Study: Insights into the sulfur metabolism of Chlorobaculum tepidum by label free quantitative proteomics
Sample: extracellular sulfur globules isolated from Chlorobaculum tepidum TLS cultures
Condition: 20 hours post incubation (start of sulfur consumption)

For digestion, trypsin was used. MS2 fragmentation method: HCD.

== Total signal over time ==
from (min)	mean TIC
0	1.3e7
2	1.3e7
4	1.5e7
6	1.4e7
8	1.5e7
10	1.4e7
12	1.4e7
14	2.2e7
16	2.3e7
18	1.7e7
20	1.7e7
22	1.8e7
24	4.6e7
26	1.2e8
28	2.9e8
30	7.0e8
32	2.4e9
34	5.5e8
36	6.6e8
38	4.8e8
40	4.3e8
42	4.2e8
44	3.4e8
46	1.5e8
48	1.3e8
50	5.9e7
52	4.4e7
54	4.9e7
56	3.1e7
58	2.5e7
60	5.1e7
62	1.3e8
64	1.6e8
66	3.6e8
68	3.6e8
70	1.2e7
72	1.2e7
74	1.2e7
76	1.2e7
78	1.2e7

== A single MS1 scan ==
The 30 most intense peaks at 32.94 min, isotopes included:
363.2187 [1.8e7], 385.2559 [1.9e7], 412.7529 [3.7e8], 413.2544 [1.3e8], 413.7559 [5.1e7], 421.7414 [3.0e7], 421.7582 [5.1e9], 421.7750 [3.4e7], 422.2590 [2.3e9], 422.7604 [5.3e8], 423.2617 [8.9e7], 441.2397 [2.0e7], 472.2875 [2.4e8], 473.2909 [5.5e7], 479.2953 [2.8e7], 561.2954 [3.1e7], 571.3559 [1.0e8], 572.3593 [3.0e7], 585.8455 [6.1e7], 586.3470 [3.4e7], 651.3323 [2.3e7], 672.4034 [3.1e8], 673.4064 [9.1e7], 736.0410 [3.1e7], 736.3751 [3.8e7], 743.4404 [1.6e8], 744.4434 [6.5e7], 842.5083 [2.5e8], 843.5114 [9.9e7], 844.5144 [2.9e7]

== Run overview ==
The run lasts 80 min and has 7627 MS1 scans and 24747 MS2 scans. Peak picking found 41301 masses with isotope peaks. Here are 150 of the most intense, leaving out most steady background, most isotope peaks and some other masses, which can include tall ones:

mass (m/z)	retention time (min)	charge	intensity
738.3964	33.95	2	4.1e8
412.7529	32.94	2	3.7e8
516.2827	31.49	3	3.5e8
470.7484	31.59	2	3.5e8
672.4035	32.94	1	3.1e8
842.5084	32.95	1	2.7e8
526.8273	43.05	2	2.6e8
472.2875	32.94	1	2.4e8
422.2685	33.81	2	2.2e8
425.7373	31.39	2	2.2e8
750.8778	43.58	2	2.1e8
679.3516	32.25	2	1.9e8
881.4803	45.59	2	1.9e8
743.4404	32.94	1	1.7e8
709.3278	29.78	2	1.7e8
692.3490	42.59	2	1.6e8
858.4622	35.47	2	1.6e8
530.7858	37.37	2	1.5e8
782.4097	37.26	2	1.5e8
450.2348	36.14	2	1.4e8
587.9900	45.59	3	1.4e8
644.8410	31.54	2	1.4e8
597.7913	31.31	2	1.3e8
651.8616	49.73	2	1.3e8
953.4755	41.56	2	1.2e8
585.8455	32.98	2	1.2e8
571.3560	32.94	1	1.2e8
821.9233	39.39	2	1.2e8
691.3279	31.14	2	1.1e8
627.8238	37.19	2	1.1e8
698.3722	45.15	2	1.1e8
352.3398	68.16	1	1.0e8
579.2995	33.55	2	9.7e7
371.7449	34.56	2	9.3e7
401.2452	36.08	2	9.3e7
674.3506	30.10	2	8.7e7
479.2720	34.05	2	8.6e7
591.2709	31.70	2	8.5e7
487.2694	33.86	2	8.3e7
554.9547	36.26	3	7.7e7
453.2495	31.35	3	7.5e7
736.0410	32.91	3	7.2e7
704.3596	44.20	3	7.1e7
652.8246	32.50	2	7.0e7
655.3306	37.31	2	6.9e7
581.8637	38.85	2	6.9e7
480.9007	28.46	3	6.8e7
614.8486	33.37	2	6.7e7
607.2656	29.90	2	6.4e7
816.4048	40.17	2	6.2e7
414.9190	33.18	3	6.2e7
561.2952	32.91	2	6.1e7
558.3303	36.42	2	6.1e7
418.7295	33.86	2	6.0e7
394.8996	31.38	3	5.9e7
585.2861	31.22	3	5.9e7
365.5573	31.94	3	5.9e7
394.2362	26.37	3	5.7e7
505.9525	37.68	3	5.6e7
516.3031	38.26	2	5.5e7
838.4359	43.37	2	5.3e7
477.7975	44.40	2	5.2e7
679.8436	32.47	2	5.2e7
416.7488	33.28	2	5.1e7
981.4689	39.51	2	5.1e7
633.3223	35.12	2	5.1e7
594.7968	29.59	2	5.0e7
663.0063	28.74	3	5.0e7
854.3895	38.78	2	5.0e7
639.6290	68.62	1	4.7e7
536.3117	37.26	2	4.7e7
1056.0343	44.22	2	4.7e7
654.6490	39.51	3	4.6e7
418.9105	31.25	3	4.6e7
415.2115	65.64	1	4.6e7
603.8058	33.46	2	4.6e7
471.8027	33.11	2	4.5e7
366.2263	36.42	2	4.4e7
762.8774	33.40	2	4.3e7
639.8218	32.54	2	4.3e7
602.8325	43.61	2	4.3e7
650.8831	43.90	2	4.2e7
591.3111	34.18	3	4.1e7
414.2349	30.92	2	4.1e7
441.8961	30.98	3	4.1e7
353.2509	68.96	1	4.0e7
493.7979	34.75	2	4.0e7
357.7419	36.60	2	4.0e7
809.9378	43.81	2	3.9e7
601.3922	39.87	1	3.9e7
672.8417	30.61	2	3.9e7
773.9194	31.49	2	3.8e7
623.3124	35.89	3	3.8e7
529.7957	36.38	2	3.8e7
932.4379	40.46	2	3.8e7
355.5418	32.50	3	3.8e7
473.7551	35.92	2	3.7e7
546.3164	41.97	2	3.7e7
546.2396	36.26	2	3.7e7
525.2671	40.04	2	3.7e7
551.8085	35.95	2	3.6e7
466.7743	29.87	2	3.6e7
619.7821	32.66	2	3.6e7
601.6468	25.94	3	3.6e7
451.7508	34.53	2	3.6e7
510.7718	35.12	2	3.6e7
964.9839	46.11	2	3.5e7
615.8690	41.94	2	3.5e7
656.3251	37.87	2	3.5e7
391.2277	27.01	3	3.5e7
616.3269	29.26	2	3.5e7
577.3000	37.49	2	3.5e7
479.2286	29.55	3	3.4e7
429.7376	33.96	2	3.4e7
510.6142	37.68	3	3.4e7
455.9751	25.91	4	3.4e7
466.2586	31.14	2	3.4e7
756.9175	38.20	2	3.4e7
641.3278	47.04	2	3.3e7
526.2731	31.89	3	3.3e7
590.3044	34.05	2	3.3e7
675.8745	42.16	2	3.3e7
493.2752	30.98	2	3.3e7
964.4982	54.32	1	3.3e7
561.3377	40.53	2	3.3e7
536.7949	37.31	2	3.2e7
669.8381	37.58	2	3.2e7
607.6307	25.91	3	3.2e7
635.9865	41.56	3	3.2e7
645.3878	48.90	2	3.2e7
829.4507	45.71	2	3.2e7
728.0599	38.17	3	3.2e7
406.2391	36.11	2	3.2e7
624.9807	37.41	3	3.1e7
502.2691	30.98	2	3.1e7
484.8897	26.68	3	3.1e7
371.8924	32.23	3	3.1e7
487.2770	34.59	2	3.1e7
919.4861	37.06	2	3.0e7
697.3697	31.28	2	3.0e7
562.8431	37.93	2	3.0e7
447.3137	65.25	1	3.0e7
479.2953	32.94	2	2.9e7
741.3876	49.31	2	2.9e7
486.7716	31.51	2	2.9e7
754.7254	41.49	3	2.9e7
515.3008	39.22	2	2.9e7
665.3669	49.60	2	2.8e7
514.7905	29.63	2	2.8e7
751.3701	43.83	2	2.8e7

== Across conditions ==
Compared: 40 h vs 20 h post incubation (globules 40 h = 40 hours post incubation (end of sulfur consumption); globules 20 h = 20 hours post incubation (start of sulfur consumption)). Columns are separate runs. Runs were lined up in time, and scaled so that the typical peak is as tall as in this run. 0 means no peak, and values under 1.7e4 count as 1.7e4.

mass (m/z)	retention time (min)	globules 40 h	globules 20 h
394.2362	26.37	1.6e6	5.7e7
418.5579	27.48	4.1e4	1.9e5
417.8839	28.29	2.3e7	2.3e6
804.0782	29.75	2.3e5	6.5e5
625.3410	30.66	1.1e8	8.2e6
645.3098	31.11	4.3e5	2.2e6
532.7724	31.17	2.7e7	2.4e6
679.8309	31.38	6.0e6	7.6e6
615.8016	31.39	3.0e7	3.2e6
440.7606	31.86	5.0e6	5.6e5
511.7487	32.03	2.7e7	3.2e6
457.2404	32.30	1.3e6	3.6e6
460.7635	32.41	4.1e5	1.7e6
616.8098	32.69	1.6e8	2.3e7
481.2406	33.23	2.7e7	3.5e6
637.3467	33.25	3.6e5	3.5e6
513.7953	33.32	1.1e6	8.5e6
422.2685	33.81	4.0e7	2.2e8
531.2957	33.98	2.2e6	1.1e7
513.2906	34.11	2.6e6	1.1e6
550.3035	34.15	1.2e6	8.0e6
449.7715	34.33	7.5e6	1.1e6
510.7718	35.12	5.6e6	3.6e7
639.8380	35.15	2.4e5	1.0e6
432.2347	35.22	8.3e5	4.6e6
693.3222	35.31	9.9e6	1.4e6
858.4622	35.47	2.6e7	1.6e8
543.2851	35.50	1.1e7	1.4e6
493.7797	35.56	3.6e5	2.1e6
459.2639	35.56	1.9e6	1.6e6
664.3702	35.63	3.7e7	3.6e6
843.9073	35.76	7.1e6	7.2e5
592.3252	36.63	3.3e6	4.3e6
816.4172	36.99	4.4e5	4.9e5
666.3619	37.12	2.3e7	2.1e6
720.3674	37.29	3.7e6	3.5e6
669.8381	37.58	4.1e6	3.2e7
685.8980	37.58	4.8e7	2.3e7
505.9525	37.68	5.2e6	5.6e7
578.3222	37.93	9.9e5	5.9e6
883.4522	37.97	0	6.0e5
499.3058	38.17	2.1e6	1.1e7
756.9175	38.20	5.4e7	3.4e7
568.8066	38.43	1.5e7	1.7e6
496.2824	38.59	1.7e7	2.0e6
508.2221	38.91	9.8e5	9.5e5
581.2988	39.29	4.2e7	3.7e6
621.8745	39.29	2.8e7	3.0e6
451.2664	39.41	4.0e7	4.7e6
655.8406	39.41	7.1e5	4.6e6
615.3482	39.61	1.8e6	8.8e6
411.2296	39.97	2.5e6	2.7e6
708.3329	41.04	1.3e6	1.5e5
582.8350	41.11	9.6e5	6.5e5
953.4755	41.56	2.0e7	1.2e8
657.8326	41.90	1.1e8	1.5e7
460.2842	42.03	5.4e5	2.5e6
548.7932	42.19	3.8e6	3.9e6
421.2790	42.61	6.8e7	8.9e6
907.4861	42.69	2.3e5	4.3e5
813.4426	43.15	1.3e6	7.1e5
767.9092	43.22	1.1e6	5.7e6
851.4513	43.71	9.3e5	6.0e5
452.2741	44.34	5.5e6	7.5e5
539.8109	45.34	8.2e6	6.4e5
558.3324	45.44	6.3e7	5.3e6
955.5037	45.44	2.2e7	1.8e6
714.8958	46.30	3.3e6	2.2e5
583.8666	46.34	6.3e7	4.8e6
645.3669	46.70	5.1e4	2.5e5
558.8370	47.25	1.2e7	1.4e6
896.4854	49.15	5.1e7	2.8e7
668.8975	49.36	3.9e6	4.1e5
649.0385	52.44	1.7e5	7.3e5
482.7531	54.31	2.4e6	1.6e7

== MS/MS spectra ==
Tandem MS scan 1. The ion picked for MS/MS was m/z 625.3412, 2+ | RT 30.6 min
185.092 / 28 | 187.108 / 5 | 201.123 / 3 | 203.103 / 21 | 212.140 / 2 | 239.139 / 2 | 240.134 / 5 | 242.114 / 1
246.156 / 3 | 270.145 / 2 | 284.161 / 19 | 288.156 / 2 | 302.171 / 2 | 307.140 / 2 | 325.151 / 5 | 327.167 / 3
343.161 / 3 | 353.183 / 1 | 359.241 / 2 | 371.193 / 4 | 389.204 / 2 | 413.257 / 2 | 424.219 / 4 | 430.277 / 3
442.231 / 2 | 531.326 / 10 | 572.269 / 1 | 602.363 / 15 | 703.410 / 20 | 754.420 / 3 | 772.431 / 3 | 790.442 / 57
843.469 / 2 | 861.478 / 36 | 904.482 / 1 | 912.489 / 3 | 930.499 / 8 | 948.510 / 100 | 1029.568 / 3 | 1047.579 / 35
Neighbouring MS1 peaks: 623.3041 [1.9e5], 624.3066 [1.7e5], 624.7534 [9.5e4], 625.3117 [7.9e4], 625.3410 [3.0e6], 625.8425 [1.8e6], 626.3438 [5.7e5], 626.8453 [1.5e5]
Possible identities:
1. TTVSASTATAIAR (prob. 0.99)
From: arsenite-transporting ATPase (CT1939, Q8KB52)
Marked peaks: y2 246.156, y3 359.241, y4 430.277, y5 531.326, y6 602.363, y7 703.410, y8 790.442, y9 861.478, y10 948.510, y11 1047.579, b2 203.103, b3 302.171, b4 389.204, y8-18 772.431, y9-18 843.469, y10-18 930.499, y11-18 1029.568, b2-18 185.092, b3-18 284.161, b4-18 371.193, b5-18 442.231, internal VS 187.108, internal TV 201.123, internal TVS-18 270.145, internal TVS 288.156

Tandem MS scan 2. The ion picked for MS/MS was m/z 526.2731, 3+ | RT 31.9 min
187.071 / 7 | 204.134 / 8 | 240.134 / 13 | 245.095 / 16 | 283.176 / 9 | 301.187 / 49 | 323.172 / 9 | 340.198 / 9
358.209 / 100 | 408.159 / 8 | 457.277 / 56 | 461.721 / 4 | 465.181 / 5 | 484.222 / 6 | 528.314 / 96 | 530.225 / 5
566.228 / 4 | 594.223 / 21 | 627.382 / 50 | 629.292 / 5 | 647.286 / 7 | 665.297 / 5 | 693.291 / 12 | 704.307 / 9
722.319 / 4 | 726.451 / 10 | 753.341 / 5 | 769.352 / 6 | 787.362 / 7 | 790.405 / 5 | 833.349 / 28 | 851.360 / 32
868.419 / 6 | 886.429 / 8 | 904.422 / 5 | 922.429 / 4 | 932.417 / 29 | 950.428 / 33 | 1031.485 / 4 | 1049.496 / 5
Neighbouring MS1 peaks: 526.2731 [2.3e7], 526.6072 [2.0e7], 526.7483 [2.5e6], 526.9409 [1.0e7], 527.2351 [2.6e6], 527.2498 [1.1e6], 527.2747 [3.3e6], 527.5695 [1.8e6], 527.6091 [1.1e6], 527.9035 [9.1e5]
Possible identities:
1. EKPM[Oxidation]YGEVVAVGPGK (prob. 0.99)
From: Co-chaperonin GroES (groES, Q8KF03)
Marked peaks: y2 204.134, y3 301.187, y4 358.209, y5 457.277, y6 528.314, y7 627.382, y8 726.451, b5 665.297, b6 722.319, b7 851.360, b8 950.428, b9 1049.496, y3-18 283.176, y4-18 340.198, b2-18 240.134, b4-18 484.222, b5-18 647.286, b6-18 704.307, b7-64 787.362, b7-18 833.349, b8-64 886.429, b8-18 932.417, b9-18 1031.485, a8 922.429, internal GE 187.071, internal PM[Oxidation] 245.095, internal PM[Oxidation]Y 408.159, internal PM[Oxidation]YG 465.181, internal PM[Oxidation]YGE 594.223, internal PM[Oxidation]YGEV 693.291

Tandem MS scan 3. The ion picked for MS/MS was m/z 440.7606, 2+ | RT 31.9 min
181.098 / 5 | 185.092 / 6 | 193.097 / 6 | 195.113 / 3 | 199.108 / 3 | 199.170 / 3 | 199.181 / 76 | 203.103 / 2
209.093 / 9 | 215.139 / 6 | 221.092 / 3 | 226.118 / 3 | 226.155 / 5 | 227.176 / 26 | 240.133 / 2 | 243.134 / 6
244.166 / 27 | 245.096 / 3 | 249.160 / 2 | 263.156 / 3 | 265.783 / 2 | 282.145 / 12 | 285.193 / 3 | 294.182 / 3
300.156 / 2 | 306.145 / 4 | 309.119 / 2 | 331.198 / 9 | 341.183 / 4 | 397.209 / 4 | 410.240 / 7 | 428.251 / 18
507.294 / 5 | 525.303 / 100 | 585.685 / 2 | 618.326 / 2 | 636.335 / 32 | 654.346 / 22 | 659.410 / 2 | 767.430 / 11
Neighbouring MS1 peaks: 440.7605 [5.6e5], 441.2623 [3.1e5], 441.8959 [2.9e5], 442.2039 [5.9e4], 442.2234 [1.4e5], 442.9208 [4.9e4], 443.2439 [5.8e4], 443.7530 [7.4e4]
Possible identities:
1. LLEPPSPK (prob. 0.99)
From: Glycosyl transferase (CT0219, Q8KFV2)
Marked peaks: y2 244.166, y3 331.198, y4 428.251, y5 525.303, y5^2+ 263.156, y6 654.346, y7 767.430, b2 227.176, y2-18 226.155, y4-18 410.240, y5-18 507.294, y6-18 636.335, a2 199.181, internal PS 185.092, internal PP 195.113, internal LE-28 215.139, internal LE 243.134, internal PPS 282.145

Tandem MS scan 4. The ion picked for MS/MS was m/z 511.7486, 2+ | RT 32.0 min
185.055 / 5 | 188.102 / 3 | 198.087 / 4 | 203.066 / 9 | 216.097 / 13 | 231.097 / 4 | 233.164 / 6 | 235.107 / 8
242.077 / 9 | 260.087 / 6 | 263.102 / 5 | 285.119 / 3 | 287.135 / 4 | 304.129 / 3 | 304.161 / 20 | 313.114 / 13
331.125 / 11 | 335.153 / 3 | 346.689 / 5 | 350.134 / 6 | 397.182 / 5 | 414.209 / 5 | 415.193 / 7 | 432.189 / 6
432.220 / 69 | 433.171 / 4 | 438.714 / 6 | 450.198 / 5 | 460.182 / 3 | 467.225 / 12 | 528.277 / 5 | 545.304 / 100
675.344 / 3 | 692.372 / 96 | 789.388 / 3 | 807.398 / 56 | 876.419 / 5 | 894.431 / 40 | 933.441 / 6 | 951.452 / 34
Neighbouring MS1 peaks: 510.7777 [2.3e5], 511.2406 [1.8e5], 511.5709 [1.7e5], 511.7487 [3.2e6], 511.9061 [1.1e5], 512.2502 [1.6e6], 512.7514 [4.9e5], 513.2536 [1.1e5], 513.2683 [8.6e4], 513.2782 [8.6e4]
Possible identities:
1. AGSDFLQER (prob. 0.99)
From: Amine oxidase domain-containing protein (CT1357, Q8KCQ6)
Marked peaks: y2 304.161, y3 432.220, y4 545.304, y5 692.372, y5^2+ 346.689, y6 807.398, y7 894.431, y8 951.452, b3 216.097, b4 331.125, y2-17 287.135, y3-18 414.209, y3-17 415.193, y4-17 528.277, y5-17 675.344, y6-18 789.388, y7-18 876.419, y7-18^2+ 438.714, y8-18 933.441, y8-18^2+ 467.225, b3-18 198.087, b4-18 313.114, b5-18 460.182, a3 188.102, internal SD-18 185.055, internal SD 203.066, internal DF-28 235.107, internal GSD-18 242.077, internal GSD 260.087, internal DF 263.102, internal SDF 350.134

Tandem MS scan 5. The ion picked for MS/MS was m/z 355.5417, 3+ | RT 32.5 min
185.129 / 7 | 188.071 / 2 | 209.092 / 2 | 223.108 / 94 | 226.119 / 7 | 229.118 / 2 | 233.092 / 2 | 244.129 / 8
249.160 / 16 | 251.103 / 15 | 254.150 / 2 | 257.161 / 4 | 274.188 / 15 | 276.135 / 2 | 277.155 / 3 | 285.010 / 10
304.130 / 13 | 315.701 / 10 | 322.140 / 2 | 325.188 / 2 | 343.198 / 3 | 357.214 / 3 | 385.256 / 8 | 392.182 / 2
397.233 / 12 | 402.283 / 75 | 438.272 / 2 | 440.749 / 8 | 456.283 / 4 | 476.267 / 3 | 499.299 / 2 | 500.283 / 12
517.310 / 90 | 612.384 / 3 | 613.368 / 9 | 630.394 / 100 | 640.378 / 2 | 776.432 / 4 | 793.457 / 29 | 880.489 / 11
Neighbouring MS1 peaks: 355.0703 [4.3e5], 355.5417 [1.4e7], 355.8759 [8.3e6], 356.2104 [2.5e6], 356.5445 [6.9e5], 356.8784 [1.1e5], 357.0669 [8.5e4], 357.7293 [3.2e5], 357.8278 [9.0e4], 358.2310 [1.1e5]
Possible identities:
1. LASYLDKVR (prob. 0.99)
From: Keratin, type I cytoskeletal 14 (KRT14, P02533, Homo sapiens) (or a close relative), a common contaminant
Marked peaks: y2 274.188, y3 402.283, y4 517.310, y5 630.394, y5^2+ 315.701, y6 793.457, y6^2+ 397.233, y7 880.489, y7^2+ 440.749, y8^2+ 476.267, b2 185.129, y2-17 257.161, y3-17 385.256, y4-18 499.299, y4-17 500.283, y5-18 612.384, y5-17 613.368, y6-17 776.432, b3-18 254.150, internal SY-28 223.108, internal LD 229.118, internal SY-18 233.092, internal DK 244.129, internal YL-28 249.160, internal SY 251.103, internal YL 277.155, internal ASY-18 304.130, internal ASY 322.140, internal DKV 343.198, internal LDK 357.214, internal YLD 392.182, internal LDKV 456.283

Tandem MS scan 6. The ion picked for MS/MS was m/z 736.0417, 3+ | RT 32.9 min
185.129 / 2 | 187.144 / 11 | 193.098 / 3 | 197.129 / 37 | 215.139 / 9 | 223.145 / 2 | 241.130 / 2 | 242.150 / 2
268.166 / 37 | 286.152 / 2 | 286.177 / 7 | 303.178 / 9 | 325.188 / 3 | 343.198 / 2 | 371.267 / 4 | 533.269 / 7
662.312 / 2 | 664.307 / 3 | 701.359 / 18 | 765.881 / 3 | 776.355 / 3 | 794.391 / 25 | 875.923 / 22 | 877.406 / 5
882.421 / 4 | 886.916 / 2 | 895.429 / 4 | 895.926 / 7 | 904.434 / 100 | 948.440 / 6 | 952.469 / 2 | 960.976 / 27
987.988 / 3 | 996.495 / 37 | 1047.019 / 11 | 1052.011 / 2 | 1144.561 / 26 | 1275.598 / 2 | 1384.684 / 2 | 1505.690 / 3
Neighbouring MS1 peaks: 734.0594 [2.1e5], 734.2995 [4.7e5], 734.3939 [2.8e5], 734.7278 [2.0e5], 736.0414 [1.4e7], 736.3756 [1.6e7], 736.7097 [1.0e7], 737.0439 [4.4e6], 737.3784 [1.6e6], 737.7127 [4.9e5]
Possible identities:
1. LTAIGYGETRPVATNETEAGR (prob. 0.99)
From: OmpA family protein (CT1353, Q8KCR0)
Marked peaks: y3 303.178, y5 533.269, y6 662.312, y7 776.355, y8 877.406, y9 948.440, y11 1144.561, y13^2+ 701.359, y14^2+ 765.881, y15^2+ 794.391, y16^2+ 875.923, y17^2+ 904.434, y18^2+ 960.976, y19^2+ 996.495, y20^2+ 1047.019, b2 215.139, b3 286.177, b18^2+ 952.469, b19^2+ 987.988, y3-17 286.152, y13-17 1384.684, y17-18^2+ 895.429, y17-17^2+ 895.926, b2-18 197.129, b3-18 268.166, a2 187.144, internal AI 185.129, internal AIG 242.150, internal TAIG 343.198

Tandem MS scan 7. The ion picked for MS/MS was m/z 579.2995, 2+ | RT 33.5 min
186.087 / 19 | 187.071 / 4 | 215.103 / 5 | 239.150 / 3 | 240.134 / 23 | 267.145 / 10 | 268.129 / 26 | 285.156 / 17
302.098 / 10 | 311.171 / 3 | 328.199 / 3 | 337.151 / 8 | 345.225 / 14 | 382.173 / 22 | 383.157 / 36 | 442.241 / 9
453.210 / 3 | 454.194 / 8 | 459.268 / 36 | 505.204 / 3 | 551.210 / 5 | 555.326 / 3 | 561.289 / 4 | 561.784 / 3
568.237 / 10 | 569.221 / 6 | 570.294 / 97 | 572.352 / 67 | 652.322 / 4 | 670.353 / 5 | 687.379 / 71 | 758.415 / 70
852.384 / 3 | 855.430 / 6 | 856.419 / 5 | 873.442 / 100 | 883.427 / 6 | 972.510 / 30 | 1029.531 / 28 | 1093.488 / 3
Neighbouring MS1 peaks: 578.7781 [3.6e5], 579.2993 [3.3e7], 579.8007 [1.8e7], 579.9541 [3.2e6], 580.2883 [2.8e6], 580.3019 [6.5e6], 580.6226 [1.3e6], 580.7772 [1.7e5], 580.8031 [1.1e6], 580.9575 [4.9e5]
Possible identities:
1. QGVDADINGLR (prob. 0.99)
From: Keratin, type I cytoskeletal 9 (KRT9, P35527, Homo sapiens) (or a close relative), a common contaminant
Marked peaks: y3 345.225, y4 459.268, y5 572.352, y6 687.379, y7 758.415, y8 873.442, y9 972.510, y10 1029.531, b2 186.087, b3 285.156, y3-17 328.199, y4-17 442.241, y5-17 555.326, y6-17 670.353, y8-18 855.430, y8-17 856.419, b3-18 267.145, b3-17 268.129, b4-18 382.173, b4-17 383.157, b5-18 453.210, b5-17 454.194, b6-18 568.237, b6-17 569.221, b9-18 852.384, prec-18^2+ 570.294, internal DA 187.071, internal VD 215.103, internal DAD 302.098

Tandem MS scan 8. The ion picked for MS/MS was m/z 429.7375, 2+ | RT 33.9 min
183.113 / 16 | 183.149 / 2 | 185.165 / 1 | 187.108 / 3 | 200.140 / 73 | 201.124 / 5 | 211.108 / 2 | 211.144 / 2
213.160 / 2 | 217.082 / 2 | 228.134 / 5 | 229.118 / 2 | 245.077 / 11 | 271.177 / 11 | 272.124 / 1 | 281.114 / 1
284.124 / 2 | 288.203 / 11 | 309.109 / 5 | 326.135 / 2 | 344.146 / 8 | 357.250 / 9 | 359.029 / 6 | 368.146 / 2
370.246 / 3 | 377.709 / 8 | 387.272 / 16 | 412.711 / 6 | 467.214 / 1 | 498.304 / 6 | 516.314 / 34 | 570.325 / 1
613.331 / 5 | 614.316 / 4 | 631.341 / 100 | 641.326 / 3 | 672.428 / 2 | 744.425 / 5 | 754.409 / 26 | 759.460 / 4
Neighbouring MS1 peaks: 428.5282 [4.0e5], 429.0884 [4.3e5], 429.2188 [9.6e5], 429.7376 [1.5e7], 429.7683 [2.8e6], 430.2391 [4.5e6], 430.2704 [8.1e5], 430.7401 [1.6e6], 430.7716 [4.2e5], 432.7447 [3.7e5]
Possible identities:
1. NIDEVLR (prob. 0.99)
From: Thioredoxin peroxidase (CT1492, Q8KCD0)
Marked peaks: y2 288.203, y3 387.272, y4 516.314, y5 631.341, y6 744.425, b2 228.134, y2-17 271.177, y3-17 370.246, y4-18 498.304, y5-18 613.331, y5-17 614.316, b2-17 211.108, b3-17 326.135, a2 200.140, internal VL-28 185.165, internal ID-28 201.124, internal VL 213.160, internal DE-28 217.082, internal ID 229.118, internal DE 245.077, internal DEV 344.146

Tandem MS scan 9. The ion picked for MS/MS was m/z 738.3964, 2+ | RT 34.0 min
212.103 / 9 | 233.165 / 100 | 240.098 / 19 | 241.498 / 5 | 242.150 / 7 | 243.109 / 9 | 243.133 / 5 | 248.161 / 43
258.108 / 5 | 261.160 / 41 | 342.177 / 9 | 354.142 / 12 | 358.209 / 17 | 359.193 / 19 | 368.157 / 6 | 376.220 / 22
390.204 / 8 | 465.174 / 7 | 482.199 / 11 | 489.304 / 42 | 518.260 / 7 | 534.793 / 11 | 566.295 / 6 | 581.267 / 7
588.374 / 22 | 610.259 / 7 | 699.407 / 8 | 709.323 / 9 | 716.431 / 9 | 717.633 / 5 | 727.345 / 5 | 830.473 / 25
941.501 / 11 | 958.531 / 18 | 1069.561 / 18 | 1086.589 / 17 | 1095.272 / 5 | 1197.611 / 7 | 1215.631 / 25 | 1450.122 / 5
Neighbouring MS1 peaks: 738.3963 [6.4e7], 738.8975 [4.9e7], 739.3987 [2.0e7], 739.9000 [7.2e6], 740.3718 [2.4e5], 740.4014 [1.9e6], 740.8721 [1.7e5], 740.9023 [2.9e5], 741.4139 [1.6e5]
Possible identities:
1. FLEQQNQVLQTK (prob. 0.99)
From: Keratin, type II cytoskeletal 1 (KRT1, P04264, Homo sapiens) (or a close relative), a common contaminant
Marked peaks: y2 248.161, y3 376.220, y4 489.304, y5 588.374, y6 716.431, y7 830.473, y8 958.531, y9 1086.589, y10 1215.631, b2 261.160, b3 390.204, b4 518.260, y3-18 358.209, y3-17 359.193, y6-17 699.407, y8-17 941.501, y9-17 1069.561, y9-18^2+ 534.793, y10-18 1197.611, a2 233.165, internal EQ-18 240.098, internal LQ 242.150, internal QN 243.109, internal LE 243.133, internal EQ 258.108, internal NQV 342.177

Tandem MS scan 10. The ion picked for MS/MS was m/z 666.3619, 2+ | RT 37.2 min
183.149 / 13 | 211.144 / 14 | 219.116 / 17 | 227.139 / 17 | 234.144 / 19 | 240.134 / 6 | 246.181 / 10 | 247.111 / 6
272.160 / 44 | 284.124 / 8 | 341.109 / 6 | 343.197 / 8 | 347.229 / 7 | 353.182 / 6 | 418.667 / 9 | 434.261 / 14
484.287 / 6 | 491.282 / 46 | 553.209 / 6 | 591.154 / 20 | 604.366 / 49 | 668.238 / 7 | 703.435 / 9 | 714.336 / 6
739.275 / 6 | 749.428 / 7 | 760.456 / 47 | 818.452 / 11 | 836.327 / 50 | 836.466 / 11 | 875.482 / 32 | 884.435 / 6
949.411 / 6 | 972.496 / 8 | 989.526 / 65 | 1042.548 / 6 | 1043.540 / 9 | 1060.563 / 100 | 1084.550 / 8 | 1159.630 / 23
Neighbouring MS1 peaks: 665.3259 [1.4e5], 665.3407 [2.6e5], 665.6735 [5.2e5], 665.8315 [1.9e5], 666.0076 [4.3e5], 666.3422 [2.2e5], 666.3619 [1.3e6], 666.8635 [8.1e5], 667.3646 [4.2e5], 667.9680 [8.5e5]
Possible identities:
1. TAVANDGVLGSLSK (prob. 0.99)
From: Uncharacterized protein (CT1940, Q8KB51)
Marked peaks: y2 234.144, y3 347.229, y4 434.261, y5 491.282, y6 604.366, y7 703.435, y8 760.456, y9 875.482, y10 989.526, y11 1060.563, y12 1159.630, b3 272.160, b4 343.197, y10-17 972.496, y11-18 1042.548, y11-17 1043.540

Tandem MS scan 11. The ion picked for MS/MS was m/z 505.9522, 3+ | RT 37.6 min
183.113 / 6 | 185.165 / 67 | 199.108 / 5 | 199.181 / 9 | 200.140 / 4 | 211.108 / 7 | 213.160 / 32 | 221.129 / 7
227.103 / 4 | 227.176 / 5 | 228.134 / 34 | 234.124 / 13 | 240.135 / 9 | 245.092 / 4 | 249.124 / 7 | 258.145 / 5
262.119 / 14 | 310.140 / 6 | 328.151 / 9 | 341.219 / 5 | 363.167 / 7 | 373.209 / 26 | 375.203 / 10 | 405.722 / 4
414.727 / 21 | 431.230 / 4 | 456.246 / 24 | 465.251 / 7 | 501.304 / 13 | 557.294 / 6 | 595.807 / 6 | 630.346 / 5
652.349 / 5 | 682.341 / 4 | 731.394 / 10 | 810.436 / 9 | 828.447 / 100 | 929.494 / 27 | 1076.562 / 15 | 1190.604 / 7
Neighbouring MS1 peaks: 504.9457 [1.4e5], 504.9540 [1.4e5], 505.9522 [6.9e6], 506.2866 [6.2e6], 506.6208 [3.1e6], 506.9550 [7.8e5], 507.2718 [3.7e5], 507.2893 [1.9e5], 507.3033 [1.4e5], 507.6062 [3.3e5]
Possible identities:
1. VLLNFTPTEKPEK (prob. 0.99)
From: Uncharacterized protein (CT1900, Q8KB89)
Marked peaks: y3 373.209, y4 501.304, y5 630.346, y6 731.394, y7 828.447, y7^2+ 414.727, y8 929.494, y8^2+ 465.251, y9 1076.562, y10 1190.604, y10^2+ 595.807, y11^2+ 652.349, b2 213.160, y2-18 258.145, y7-18 810.436, y7-18^2+ 405.722, y8-18^2+ 456.246, a2 185.165, internal TP 199.108, internal LL-28 199.181, internal LN-28 200.140, internal FT-28 221.129, internal PE 227.103, internal LL 227.176, internal LN 228.134, internal NF-28 234.124, internal FT 249.124, internal NF 262.119, internal PTE-18 310.140, internal PTE 328.151, internal LLN 341.219, internal NFT 363.167, internal LNF 375.203, internal PTEKPE 682.341

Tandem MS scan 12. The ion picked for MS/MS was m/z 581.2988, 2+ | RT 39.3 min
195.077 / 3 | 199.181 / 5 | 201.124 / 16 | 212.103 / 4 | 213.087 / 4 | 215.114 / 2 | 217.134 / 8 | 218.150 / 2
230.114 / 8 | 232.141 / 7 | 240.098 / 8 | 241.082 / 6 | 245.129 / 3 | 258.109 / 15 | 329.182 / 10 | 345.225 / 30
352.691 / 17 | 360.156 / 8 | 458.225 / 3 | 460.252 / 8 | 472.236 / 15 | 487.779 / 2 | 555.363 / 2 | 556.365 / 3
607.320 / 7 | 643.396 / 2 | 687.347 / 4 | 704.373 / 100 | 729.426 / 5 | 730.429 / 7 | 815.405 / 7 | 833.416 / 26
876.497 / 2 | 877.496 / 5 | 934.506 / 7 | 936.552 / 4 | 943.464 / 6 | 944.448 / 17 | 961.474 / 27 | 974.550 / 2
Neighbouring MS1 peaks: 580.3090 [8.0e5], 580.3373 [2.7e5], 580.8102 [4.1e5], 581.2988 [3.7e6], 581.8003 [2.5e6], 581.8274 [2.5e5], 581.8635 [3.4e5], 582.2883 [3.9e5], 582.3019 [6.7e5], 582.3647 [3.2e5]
Possible identities:
1. SIQEPFDIGR (prob. 0.99)
From: Cell division protein FtsZ (ftsZ, Q8KGD8)
Marked peaks: y2 232.141, y3 345.225, y4 460.252, y5 607.320, y6 704.373, y6^2+ 352.691, y7 833.416, y8 961.474, b2 201.124, b3 329.182, b4 458.225, y2-17 215.114, y6-17 687.347, y7-18 815.405, y8-18 943.464, y8-17 944.448, y8-18^2+ 472.236, internal PF-28 217.134, internal QE-28 230.114, internal QE-18 240.098, internal PF 245.129, internal QE 258.109, internal PFD 360.156

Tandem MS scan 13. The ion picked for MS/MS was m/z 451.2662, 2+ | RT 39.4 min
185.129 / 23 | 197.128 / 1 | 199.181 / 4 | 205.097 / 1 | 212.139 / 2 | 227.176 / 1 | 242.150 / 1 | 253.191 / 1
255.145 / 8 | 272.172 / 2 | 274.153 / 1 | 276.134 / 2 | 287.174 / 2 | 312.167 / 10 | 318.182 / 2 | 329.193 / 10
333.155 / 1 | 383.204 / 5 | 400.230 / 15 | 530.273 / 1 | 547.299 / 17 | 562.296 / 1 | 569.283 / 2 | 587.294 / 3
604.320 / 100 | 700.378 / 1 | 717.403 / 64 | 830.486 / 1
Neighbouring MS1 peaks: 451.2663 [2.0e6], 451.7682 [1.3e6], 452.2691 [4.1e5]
Possible identities:
1. ALIGFAGPR (prob. 0.99)
From: Acetyl-coenzyme A carboxylase carboxyl transferase subunit beta (accD, Q8KC71)
Marked peaks: y2 272.172, y3 329.193, y4 400.230, y5 547.299, y5^2+ 274.153, y6 604.320, y7 717.403, y8 830.486, b2 185.129, y2-17 255.145, y3-17 312.167, y4-17 383.204, y5-17 530.273, y6-17 587.294, y7-17 700.378, internal LI-28 199.181, internal GF 205.097, internal LI 227.176, internal GFA 276.134, internal IGF 318.182, internal GFAG 333.155

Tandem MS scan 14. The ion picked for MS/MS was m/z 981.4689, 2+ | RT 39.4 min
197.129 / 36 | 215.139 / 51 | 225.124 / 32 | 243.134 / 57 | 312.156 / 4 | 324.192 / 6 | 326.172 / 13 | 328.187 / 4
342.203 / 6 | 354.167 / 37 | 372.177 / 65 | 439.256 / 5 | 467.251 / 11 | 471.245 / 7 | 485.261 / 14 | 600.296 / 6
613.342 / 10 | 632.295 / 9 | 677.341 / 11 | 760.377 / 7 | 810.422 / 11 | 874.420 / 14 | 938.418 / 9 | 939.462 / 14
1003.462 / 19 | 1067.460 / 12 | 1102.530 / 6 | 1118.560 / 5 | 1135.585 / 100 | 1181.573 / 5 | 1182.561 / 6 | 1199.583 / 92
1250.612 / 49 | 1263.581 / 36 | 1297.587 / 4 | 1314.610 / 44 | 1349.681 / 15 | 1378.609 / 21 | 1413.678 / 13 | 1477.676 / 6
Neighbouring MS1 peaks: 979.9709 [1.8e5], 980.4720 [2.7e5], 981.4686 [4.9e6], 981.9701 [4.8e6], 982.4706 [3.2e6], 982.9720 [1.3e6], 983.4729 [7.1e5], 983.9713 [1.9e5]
Possible identities:
1. EIELVDPVENM[Oxidation]GAQM[Oxidation]VR (prob. 0.99)
From: Chaperonin GroEL (groEL, Q8KF02)
Marked peaks: y6 677.341, y8 938.418, y9 1067.460, y11 1263.581, y11^2+ 632.295, y12 1378.609, y13 1477.676, b2 243.134, b3 372.177, b4 485.261, y6-64 613.342, y7-64 760.377, y8-64 874.420, y9-64 1003.462, y10-64 1102.530, y11-64 1199.583, y11-64^2+ 600.296, y12-64 1314.610, y13-64 1413.678, b2-18 225.124, b3-18 354.167, b4-18 467.251, a2 215.139, internal PV 197.129, internal VDP 312.156, internal ELV-18 324.192, internal PVE 326.172, internal LVD 328.187, internal ELV 342.203

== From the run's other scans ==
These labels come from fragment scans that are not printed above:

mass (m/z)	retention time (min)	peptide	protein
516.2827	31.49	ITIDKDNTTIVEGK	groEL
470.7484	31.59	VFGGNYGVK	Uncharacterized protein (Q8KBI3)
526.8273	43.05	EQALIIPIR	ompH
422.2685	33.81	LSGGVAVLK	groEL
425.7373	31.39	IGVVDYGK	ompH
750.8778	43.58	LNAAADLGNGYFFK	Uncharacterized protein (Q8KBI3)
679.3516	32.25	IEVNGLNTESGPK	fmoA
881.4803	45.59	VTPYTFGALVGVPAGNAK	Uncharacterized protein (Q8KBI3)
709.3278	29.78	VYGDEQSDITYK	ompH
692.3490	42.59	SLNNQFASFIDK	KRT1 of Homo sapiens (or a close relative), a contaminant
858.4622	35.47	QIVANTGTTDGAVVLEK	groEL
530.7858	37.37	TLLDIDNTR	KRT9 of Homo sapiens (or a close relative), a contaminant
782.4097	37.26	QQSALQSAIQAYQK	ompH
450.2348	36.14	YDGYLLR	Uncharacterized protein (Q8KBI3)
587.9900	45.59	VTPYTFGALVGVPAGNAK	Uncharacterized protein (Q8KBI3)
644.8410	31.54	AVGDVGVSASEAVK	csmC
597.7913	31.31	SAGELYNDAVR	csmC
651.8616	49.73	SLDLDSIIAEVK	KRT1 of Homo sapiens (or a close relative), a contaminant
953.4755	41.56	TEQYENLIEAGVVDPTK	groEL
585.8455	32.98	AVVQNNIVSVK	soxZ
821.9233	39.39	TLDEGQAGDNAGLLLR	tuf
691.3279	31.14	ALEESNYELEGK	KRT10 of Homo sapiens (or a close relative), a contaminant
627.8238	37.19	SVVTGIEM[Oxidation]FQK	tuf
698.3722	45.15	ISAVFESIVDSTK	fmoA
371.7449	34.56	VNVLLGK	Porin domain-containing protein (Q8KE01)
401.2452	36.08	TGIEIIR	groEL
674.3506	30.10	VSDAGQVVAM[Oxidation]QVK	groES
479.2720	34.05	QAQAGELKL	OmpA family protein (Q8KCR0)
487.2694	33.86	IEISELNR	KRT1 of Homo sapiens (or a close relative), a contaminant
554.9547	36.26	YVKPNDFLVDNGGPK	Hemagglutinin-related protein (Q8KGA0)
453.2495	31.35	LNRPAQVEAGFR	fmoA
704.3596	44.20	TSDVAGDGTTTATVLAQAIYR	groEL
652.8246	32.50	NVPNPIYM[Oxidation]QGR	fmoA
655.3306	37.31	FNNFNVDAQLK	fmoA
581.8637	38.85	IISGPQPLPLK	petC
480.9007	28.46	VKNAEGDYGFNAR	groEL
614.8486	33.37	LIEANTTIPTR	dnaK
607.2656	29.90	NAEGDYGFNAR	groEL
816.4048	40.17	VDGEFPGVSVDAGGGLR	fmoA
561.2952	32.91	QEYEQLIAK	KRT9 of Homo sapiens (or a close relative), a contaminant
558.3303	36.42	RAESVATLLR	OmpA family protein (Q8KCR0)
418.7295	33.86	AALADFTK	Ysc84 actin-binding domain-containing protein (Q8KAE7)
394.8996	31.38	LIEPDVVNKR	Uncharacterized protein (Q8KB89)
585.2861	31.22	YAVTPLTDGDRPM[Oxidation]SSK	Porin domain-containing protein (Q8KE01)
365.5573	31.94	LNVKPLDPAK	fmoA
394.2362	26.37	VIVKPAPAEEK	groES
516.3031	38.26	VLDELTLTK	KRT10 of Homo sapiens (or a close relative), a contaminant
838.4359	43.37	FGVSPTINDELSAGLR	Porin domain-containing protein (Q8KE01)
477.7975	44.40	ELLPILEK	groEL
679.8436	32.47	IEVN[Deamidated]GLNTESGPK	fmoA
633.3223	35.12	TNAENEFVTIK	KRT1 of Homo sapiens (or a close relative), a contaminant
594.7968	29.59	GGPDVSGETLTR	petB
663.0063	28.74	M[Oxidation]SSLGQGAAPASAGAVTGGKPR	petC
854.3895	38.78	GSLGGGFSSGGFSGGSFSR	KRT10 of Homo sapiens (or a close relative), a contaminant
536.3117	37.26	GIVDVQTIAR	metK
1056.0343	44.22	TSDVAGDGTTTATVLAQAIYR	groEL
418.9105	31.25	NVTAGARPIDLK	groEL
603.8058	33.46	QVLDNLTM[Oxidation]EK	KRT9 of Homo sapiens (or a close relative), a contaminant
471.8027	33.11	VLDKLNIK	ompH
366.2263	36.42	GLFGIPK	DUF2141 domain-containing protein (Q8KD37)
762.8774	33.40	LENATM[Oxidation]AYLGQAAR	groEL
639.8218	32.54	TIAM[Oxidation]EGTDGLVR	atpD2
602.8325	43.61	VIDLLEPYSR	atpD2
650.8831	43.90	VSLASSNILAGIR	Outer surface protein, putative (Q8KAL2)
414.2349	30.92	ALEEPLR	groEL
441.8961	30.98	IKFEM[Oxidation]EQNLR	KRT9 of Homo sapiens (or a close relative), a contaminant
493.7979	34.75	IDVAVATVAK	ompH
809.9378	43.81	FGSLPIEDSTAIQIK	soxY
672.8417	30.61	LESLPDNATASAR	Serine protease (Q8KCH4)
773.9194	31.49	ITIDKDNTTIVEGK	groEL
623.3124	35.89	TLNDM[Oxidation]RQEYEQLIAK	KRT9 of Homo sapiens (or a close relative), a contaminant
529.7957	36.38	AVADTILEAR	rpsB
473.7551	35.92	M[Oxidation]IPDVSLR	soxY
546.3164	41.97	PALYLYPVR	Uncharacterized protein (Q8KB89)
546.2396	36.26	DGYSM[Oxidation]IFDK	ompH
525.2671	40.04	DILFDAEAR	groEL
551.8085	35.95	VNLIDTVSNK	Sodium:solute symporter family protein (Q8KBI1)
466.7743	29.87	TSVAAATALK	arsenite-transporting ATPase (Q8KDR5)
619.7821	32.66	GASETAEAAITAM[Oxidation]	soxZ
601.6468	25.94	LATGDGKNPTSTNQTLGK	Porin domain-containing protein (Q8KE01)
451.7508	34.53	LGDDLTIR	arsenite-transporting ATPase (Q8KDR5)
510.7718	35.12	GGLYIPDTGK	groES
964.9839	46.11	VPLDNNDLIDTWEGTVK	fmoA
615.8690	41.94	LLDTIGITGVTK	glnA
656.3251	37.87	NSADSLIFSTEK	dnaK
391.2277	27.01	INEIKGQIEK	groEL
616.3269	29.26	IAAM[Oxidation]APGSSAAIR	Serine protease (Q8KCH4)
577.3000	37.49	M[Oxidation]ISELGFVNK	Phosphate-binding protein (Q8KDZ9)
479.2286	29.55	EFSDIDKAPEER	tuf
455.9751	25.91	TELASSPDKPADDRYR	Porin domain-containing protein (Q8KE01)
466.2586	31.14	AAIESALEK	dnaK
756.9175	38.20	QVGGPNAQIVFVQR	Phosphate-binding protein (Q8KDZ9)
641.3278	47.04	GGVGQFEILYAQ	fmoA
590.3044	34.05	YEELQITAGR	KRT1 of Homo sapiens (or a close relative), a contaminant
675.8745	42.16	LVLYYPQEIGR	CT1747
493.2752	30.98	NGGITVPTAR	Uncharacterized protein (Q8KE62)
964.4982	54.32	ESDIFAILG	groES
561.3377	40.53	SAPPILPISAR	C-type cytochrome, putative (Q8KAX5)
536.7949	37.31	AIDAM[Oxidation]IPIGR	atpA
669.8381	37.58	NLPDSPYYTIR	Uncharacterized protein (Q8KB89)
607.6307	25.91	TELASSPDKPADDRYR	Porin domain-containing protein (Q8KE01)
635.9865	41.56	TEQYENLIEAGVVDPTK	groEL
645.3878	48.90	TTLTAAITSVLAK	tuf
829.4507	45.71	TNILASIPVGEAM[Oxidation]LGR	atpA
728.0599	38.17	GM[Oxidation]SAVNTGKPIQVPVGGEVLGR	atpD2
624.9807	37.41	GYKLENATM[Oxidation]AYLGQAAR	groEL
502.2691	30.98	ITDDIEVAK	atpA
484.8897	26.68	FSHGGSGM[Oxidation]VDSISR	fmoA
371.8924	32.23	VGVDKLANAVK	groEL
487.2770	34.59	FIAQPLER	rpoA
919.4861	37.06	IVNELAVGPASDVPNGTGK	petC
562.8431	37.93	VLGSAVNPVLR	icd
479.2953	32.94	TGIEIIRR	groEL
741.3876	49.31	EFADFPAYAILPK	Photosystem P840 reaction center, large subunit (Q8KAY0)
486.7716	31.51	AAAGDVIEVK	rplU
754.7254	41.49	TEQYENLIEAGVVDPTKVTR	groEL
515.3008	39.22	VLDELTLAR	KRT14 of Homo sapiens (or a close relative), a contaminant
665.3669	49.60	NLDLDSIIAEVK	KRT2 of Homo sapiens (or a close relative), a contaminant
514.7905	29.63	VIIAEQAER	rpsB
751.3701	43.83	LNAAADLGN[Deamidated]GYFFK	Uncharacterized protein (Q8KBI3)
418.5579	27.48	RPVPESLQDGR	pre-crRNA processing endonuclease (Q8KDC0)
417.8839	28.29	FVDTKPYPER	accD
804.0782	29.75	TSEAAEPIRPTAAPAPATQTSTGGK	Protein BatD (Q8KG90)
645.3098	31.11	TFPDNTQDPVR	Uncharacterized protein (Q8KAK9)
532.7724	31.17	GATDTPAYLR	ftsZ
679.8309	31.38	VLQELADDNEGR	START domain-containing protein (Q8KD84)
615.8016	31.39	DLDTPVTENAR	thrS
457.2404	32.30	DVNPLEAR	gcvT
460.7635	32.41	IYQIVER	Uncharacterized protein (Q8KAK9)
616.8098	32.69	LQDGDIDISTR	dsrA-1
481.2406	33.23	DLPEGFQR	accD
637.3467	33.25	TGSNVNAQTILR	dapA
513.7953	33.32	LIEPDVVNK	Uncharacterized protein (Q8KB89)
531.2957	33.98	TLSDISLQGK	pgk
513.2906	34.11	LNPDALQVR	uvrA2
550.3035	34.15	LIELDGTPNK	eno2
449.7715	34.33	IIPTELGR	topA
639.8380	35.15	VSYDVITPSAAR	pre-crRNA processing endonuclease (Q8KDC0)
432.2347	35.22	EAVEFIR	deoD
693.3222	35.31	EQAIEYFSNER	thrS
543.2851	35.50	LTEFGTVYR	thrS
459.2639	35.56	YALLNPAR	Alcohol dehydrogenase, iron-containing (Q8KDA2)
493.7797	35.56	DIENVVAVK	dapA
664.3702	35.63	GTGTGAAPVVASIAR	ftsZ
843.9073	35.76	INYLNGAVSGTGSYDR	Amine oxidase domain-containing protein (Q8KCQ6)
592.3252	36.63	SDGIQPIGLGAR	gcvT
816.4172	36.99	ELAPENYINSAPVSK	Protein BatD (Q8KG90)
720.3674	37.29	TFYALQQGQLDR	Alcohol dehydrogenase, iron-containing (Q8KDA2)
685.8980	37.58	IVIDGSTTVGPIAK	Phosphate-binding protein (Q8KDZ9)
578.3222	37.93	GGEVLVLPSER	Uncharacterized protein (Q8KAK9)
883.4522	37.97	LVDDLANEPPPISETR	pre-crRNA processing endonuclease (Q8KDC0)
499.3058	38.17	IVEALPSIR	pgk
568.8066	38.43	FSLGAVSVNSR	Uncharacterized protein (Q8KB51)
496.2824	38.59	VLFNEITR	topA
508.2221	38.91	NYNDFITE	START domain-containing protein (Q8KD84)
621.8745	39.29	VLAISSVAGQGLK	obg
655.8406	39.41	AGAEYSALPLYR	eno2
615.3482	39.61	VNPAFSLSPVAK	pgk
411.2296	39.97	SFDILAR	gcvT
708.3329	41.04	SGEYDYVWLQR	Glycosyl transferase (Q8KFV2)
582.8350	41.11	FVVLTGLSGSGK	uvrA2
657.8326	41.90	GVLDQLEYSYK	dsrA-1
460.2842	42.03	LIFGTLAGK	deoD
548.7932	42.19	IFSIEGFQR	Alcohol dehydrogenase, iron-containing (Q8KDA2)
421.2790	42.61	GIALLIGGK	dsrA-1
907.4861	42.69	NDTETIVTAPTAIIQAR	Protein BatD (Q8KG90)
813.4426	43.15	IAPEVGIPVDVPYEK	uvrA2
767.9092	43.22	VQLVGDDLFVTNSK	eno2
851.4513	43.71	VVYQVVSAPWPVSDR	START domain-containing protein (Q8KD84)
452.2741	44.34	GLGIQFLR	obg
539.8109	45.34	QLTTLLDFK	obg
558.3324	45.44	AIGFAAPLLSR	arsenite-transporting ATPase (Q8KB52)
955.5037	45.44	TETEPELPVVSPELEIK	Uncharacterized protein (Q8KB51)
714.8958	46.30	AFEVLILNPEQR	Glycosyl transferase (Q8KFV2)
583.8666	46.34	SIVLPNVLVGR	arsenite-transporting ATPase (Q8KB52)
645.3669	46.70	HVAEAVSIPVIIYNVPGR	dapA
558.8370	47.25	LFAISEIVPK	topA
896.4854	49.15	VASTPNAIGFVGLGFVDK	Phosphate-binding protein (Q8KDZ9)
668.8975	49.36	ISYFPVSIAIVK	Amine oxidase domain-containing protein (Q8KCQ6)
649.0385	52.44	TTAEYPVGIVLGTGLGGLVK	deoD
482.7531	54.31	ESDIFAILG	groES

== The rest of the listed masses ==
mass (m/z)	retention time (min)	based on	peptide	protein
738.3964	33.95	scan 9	FLEQQNQVLQTK	KRT1 of Homo sapiens (or a close relative), a contaminant
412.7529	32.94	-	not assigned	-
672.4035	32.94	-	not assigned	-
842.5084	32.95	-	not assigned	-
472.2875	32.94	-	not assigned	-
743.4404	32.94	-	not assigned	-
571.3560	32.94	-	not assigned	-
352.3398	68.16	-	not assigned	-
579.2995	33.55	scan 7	QGVDADINGLR	KRT9 of Homo sapiens (or a close relative), a contaminant
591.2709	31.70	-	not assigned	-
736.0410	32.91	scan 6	LTAIGYGETRPVATNETEAGR	OmpA family protein (Q8KCR0)
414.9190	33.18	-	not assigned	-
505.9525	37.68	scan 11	VLLNFTPTEKPEK	Uncharacterized protein (Q8KB89)
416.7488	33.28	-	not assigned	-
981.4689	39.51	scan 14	EIELVDPVENM[Oxidation]GAQM[Oxidation]VR	groEL
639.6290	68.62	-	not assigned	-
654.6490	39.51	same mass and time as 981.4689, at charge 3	EIELVDPVENM[Oxidation]GAQM[Oxidation]VR	groEL
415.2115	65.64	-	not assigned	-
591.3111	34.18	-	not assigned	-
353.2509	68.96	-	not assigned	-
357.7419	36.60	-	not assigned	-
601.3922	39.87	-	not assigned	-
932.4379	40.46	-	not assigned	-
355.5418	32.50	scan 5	LASYLDKVR	KRT14 of Homo sapiens (or a close relative), a contaminant
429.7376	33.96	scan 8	NIDEVLR	Thioredoxin peroxidase (Q8KCD0)
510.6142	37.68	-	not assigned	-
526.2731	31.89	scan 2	EKPM[Oxidation]YGEVVAVGPGK	groES
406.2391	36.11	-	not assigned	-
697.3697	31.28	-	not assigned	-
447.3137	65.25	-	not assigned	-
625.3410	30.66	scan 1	TTVSASTATAIAR	arsenite-transporting ATPase (Q8KB52)
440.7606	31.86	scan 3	LLEPPSPK	Glycosyl transferase (Q8KFV2)
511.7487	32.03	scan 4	AGSDFLQER	Amine oxidase domain-containing protein (Q8KCQ6)
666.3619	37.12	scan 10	TAVANDGVLGSLSK	Uncharacterized protein (Q8KB51)
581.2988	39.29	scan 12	SIQEPFDIGR	ftsZ
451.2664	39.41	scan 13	ALIGFAGPR	accD

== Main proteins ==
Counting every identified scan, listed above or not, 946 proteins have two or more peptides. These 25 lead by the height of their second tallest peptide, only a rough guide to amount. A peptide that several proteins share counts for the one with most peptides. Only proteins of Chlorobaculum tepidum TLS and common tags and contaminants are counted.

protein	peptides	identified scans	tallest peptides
Chaperonin GroEL (groEL, Q8KF02)	67	120	3.5e8 2.2e8 1.6e8
Outer membrane protein OmpH (ompH, Q8KFR8)	20	43	2.6e8 2.2e8 1.7e8
Uncharacterized protein (CT1804, Q8KBI3)	24	73	3.5e8 2.1e8 1.9e8
Keratin, type II cytoskeletal 1 (KRT1, P04264, Homo sapiens), a common contaminant	38	78	4.1e8 2.0e8 2.0e8
Chlorosome protein C (csmC, Q46367)	8	10	1.4e8 1.3e8 1.6e7
Bacteriochlorophyll a protein (fmoA, Q46393)	24	65	1.9e8 1.1e8 7.5e7
Elongation factor Tu (tuf, Q8KAH0)	20	32	1.2e8 1.1e8 3.4e7
Keratin, type I cytoskeletal 9 (KRT9, P35527, Homo sapiens), a common contaminant	24	45	1.5e8 9.7e7 6.1e7
OmpA family protein (CT1353, Q8KCR0)	11	15	8.6e7 7.2e7 6.1e7
Porin domain-containing protein (CT0893, Q8KE01)	24	41	9.3e7 5.9e7 5.3e7
Co-chaperonin GroES (groES, Q8KF03)	13	26	8.7e7 5.7e7 3.6e7
Uncharacterized protein (CT1900, Q8KB89)	15	19	5.9e7 5.6e7 3.7e7
Keratin, type I cytoskeletal 10 (KRT10, P13645, Homo sapiens), a common contaminant	24	37	1.1e8 5.5e7 5.0e7
Cytochrome b6-f complex iron-sulfur subunit (petC, Q9F722)	13	25	6.9e7 5.0e7 3.0e7
ATP synthase subunit beta 2 (atpD2, Q8KAC9)	23	50	4.3e7 4.3e7 3.2e7
Keratin, type II cytoskeletal 2 epidermal (KRT2, P35908, Homo sapiens), a common contaminant	27	38	4.8e7 4.3e7 3.3e7
Keratin, type I cytoskeletal 14 (KRT14, P02533, Homo sapiens), a common contaminant	24	30	4.5e7 3.8e7 2.9e7
Sulfur oxidation protein SoxY (soxY, Q8KDM9)	5	9	3.9e7 3.7e7 9.9e6
arsenite-transporting ATPase (CT0980, Q8KDR5)	13	18	3.6e7 3.6e7 1.9e7
Sulfur oxidation protein SoxZ (soxZ, Q8KDM8)	7	11	1.2e8 3.6e7 1.3e7
Chaperone protein DnaK (dnaK, Q8KEP3)	33	45	6.7e7 3.5e7 3.4e7
Serine protease (CT1447, Q8KCH4)	22	34	3.9e7 3.5e7 2.3e7
ATP synthase subunit alpha (atpA, Q8KAW8)	27	41	4.3e7 3.4e7 3.2e7
Phosphate-binding protein (CT0895, Q8KDZ9)	13	23	3.5e7 3.4e7 2.8e7
C-type cytochrome, putative (CT2026, Q8KAX5)	5	8	1.3e8 3.3e7 1.8e7

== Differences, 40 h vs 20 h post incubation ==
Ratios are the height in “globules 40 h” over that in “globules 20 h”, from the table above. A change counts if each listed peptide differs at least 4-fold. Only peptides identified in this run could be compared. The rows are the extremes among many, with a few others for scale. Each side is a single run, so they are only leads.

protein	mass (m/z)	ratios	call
arsenite-transporting ATPase (CT1939, Q8KB52)	625.3410, 558.3324, 583.8666	13, 12, 13	higher in globules 40 h
Cell division protein FtsZ (ftsZ, Q8KGD8)	581.2988, 664.3702, 532.7724	11, 10, 11	higher in globules 40 h
Uncharacterized protein (CT1940, Q8KB51)	666.3619, 955.5037, 568.8066	11, 12, 8.8	higher in globules 40 h
Amine oxidase domain-containing protein (CT1357, Q8KCQ6)	511.7487, 843.9073, 668.8975	8.4, 9.9, 9.5	higher in globules 40 h
GTPase Obg (obg, Q8KAF0)	621.8745, 452.2741, 539.8109	9.3, 7.3, 13	higher in globules 40 h
Glycosyl transferase (CT0219, Q8KFV2)	440.7606, 714.8958, 708.3329	8.9, 15, 8.7	higher in globules 40 h
Acetyl-coenzyme A carboxylase carboxyl transferase subunit beta (accD, Q8KC71)	451.2664, 481.2406, 417.8839	8.5, 7.7, 10	higher in globules 40 h
DNA topoisomerase 1 (topA, Q8KGB3)	496.2824, 558.8370, 449.7715	8.5, 8.6, 6.8	higher in globules 40 h
Threonine--tRNA ligase (thrS, Q8KAN0)	615.8016, 693.3222, 543.2851	9.4, 7.1, 7.9	higher in globules 40 h
Sulfite reductase, dissimilatory-type, alpha subunit (dsrA-1, Q8K5E9)	616.8098, 657.8326, 421.2790	7, 7.3, 7.6	higher in globules 40 h
UvrABC system protein A (uvrA2, Q8KF05)	513.2906, 813.4426, 582.8350	2.4, 1.8, 1.48	no clear change
Phosphate-binding protein (CT0895, Q8KDZ9)	756.9175, 896.4854, 685.8980	1.6, 1.8, 2.1	no clear change
Alcohol dehydrogenase, iron-containing (CT1152, Q8KDA2)	548.7932, 720.3674, 459.2639	0.97, 1.1, 1.2	no clear change
START domain-containing protein (CT1170, Q8KD84)	679.8309, 508.2221, 851.4513	0.79, 1, 1.6	no clear change
Aminomethyltransferase (gcvT, Q8KBJ9)	592.3252, 457.2404, 411.2296	0.77, 0.36, 0.93	no clear change
Protein BatD (CT0078, Q8KG90)	804.0782, 816.4172, 907.4861	0.35, 0.9, 0.53	no clear change
Purine nucleoside phosphorylase (deoD, Q8KBH2)	432.2347, 460.2842, 649.0385	0.18, 0.22, 0.23	lower in globules 40 h
pre-crRNA processing endonuclease (CT1134, Q8KDC0)	639.8380, 883.4522, 418.5579	0.24, under 0.028, 0.22	lower in globules 40 h
Phosphoglycerate kinase (pgk, Q8KAE1)	531.2957, 499.3058, 615.3482	0.2, 0.19, 0.2	lower in globules 40 h
Uncharacterized protein (CT2147, Q8KAK9)	578.3222, 645.3098, 460.7635	0.17, 0.2, 0.24	lower in globules 40 h
4-hydroxy-tetrahydrodipicolinate synthase (dapA, Q8KC06)	637.3467, 493.7797, 645.3669	0.1, 0.17, 0.2	lower in globules 40 h
Chaperonin GroEL (groEL, Q8KF02)	422.2685, 858.4622, 953.4755	0.18, 0.16, 0.17	lower in globules 40 h
Enolase 2 (eno2, Q8KG25)	550.3035, 767.9092, 655.8406	0.15, 0.19, 0.15	lower in globules 40 h
Co-chaperonin GroES (groES, Q8KF03)	394.2362, 510.7718, 482.7531	0.028, 0.16, 0.15	lower in globules 40 h
Uncharacterized protein (CT1900, Q8KB89)	505.9525, 669.8381, 513.7953	0.093, 0.13, 0.13	lower in globules 40 h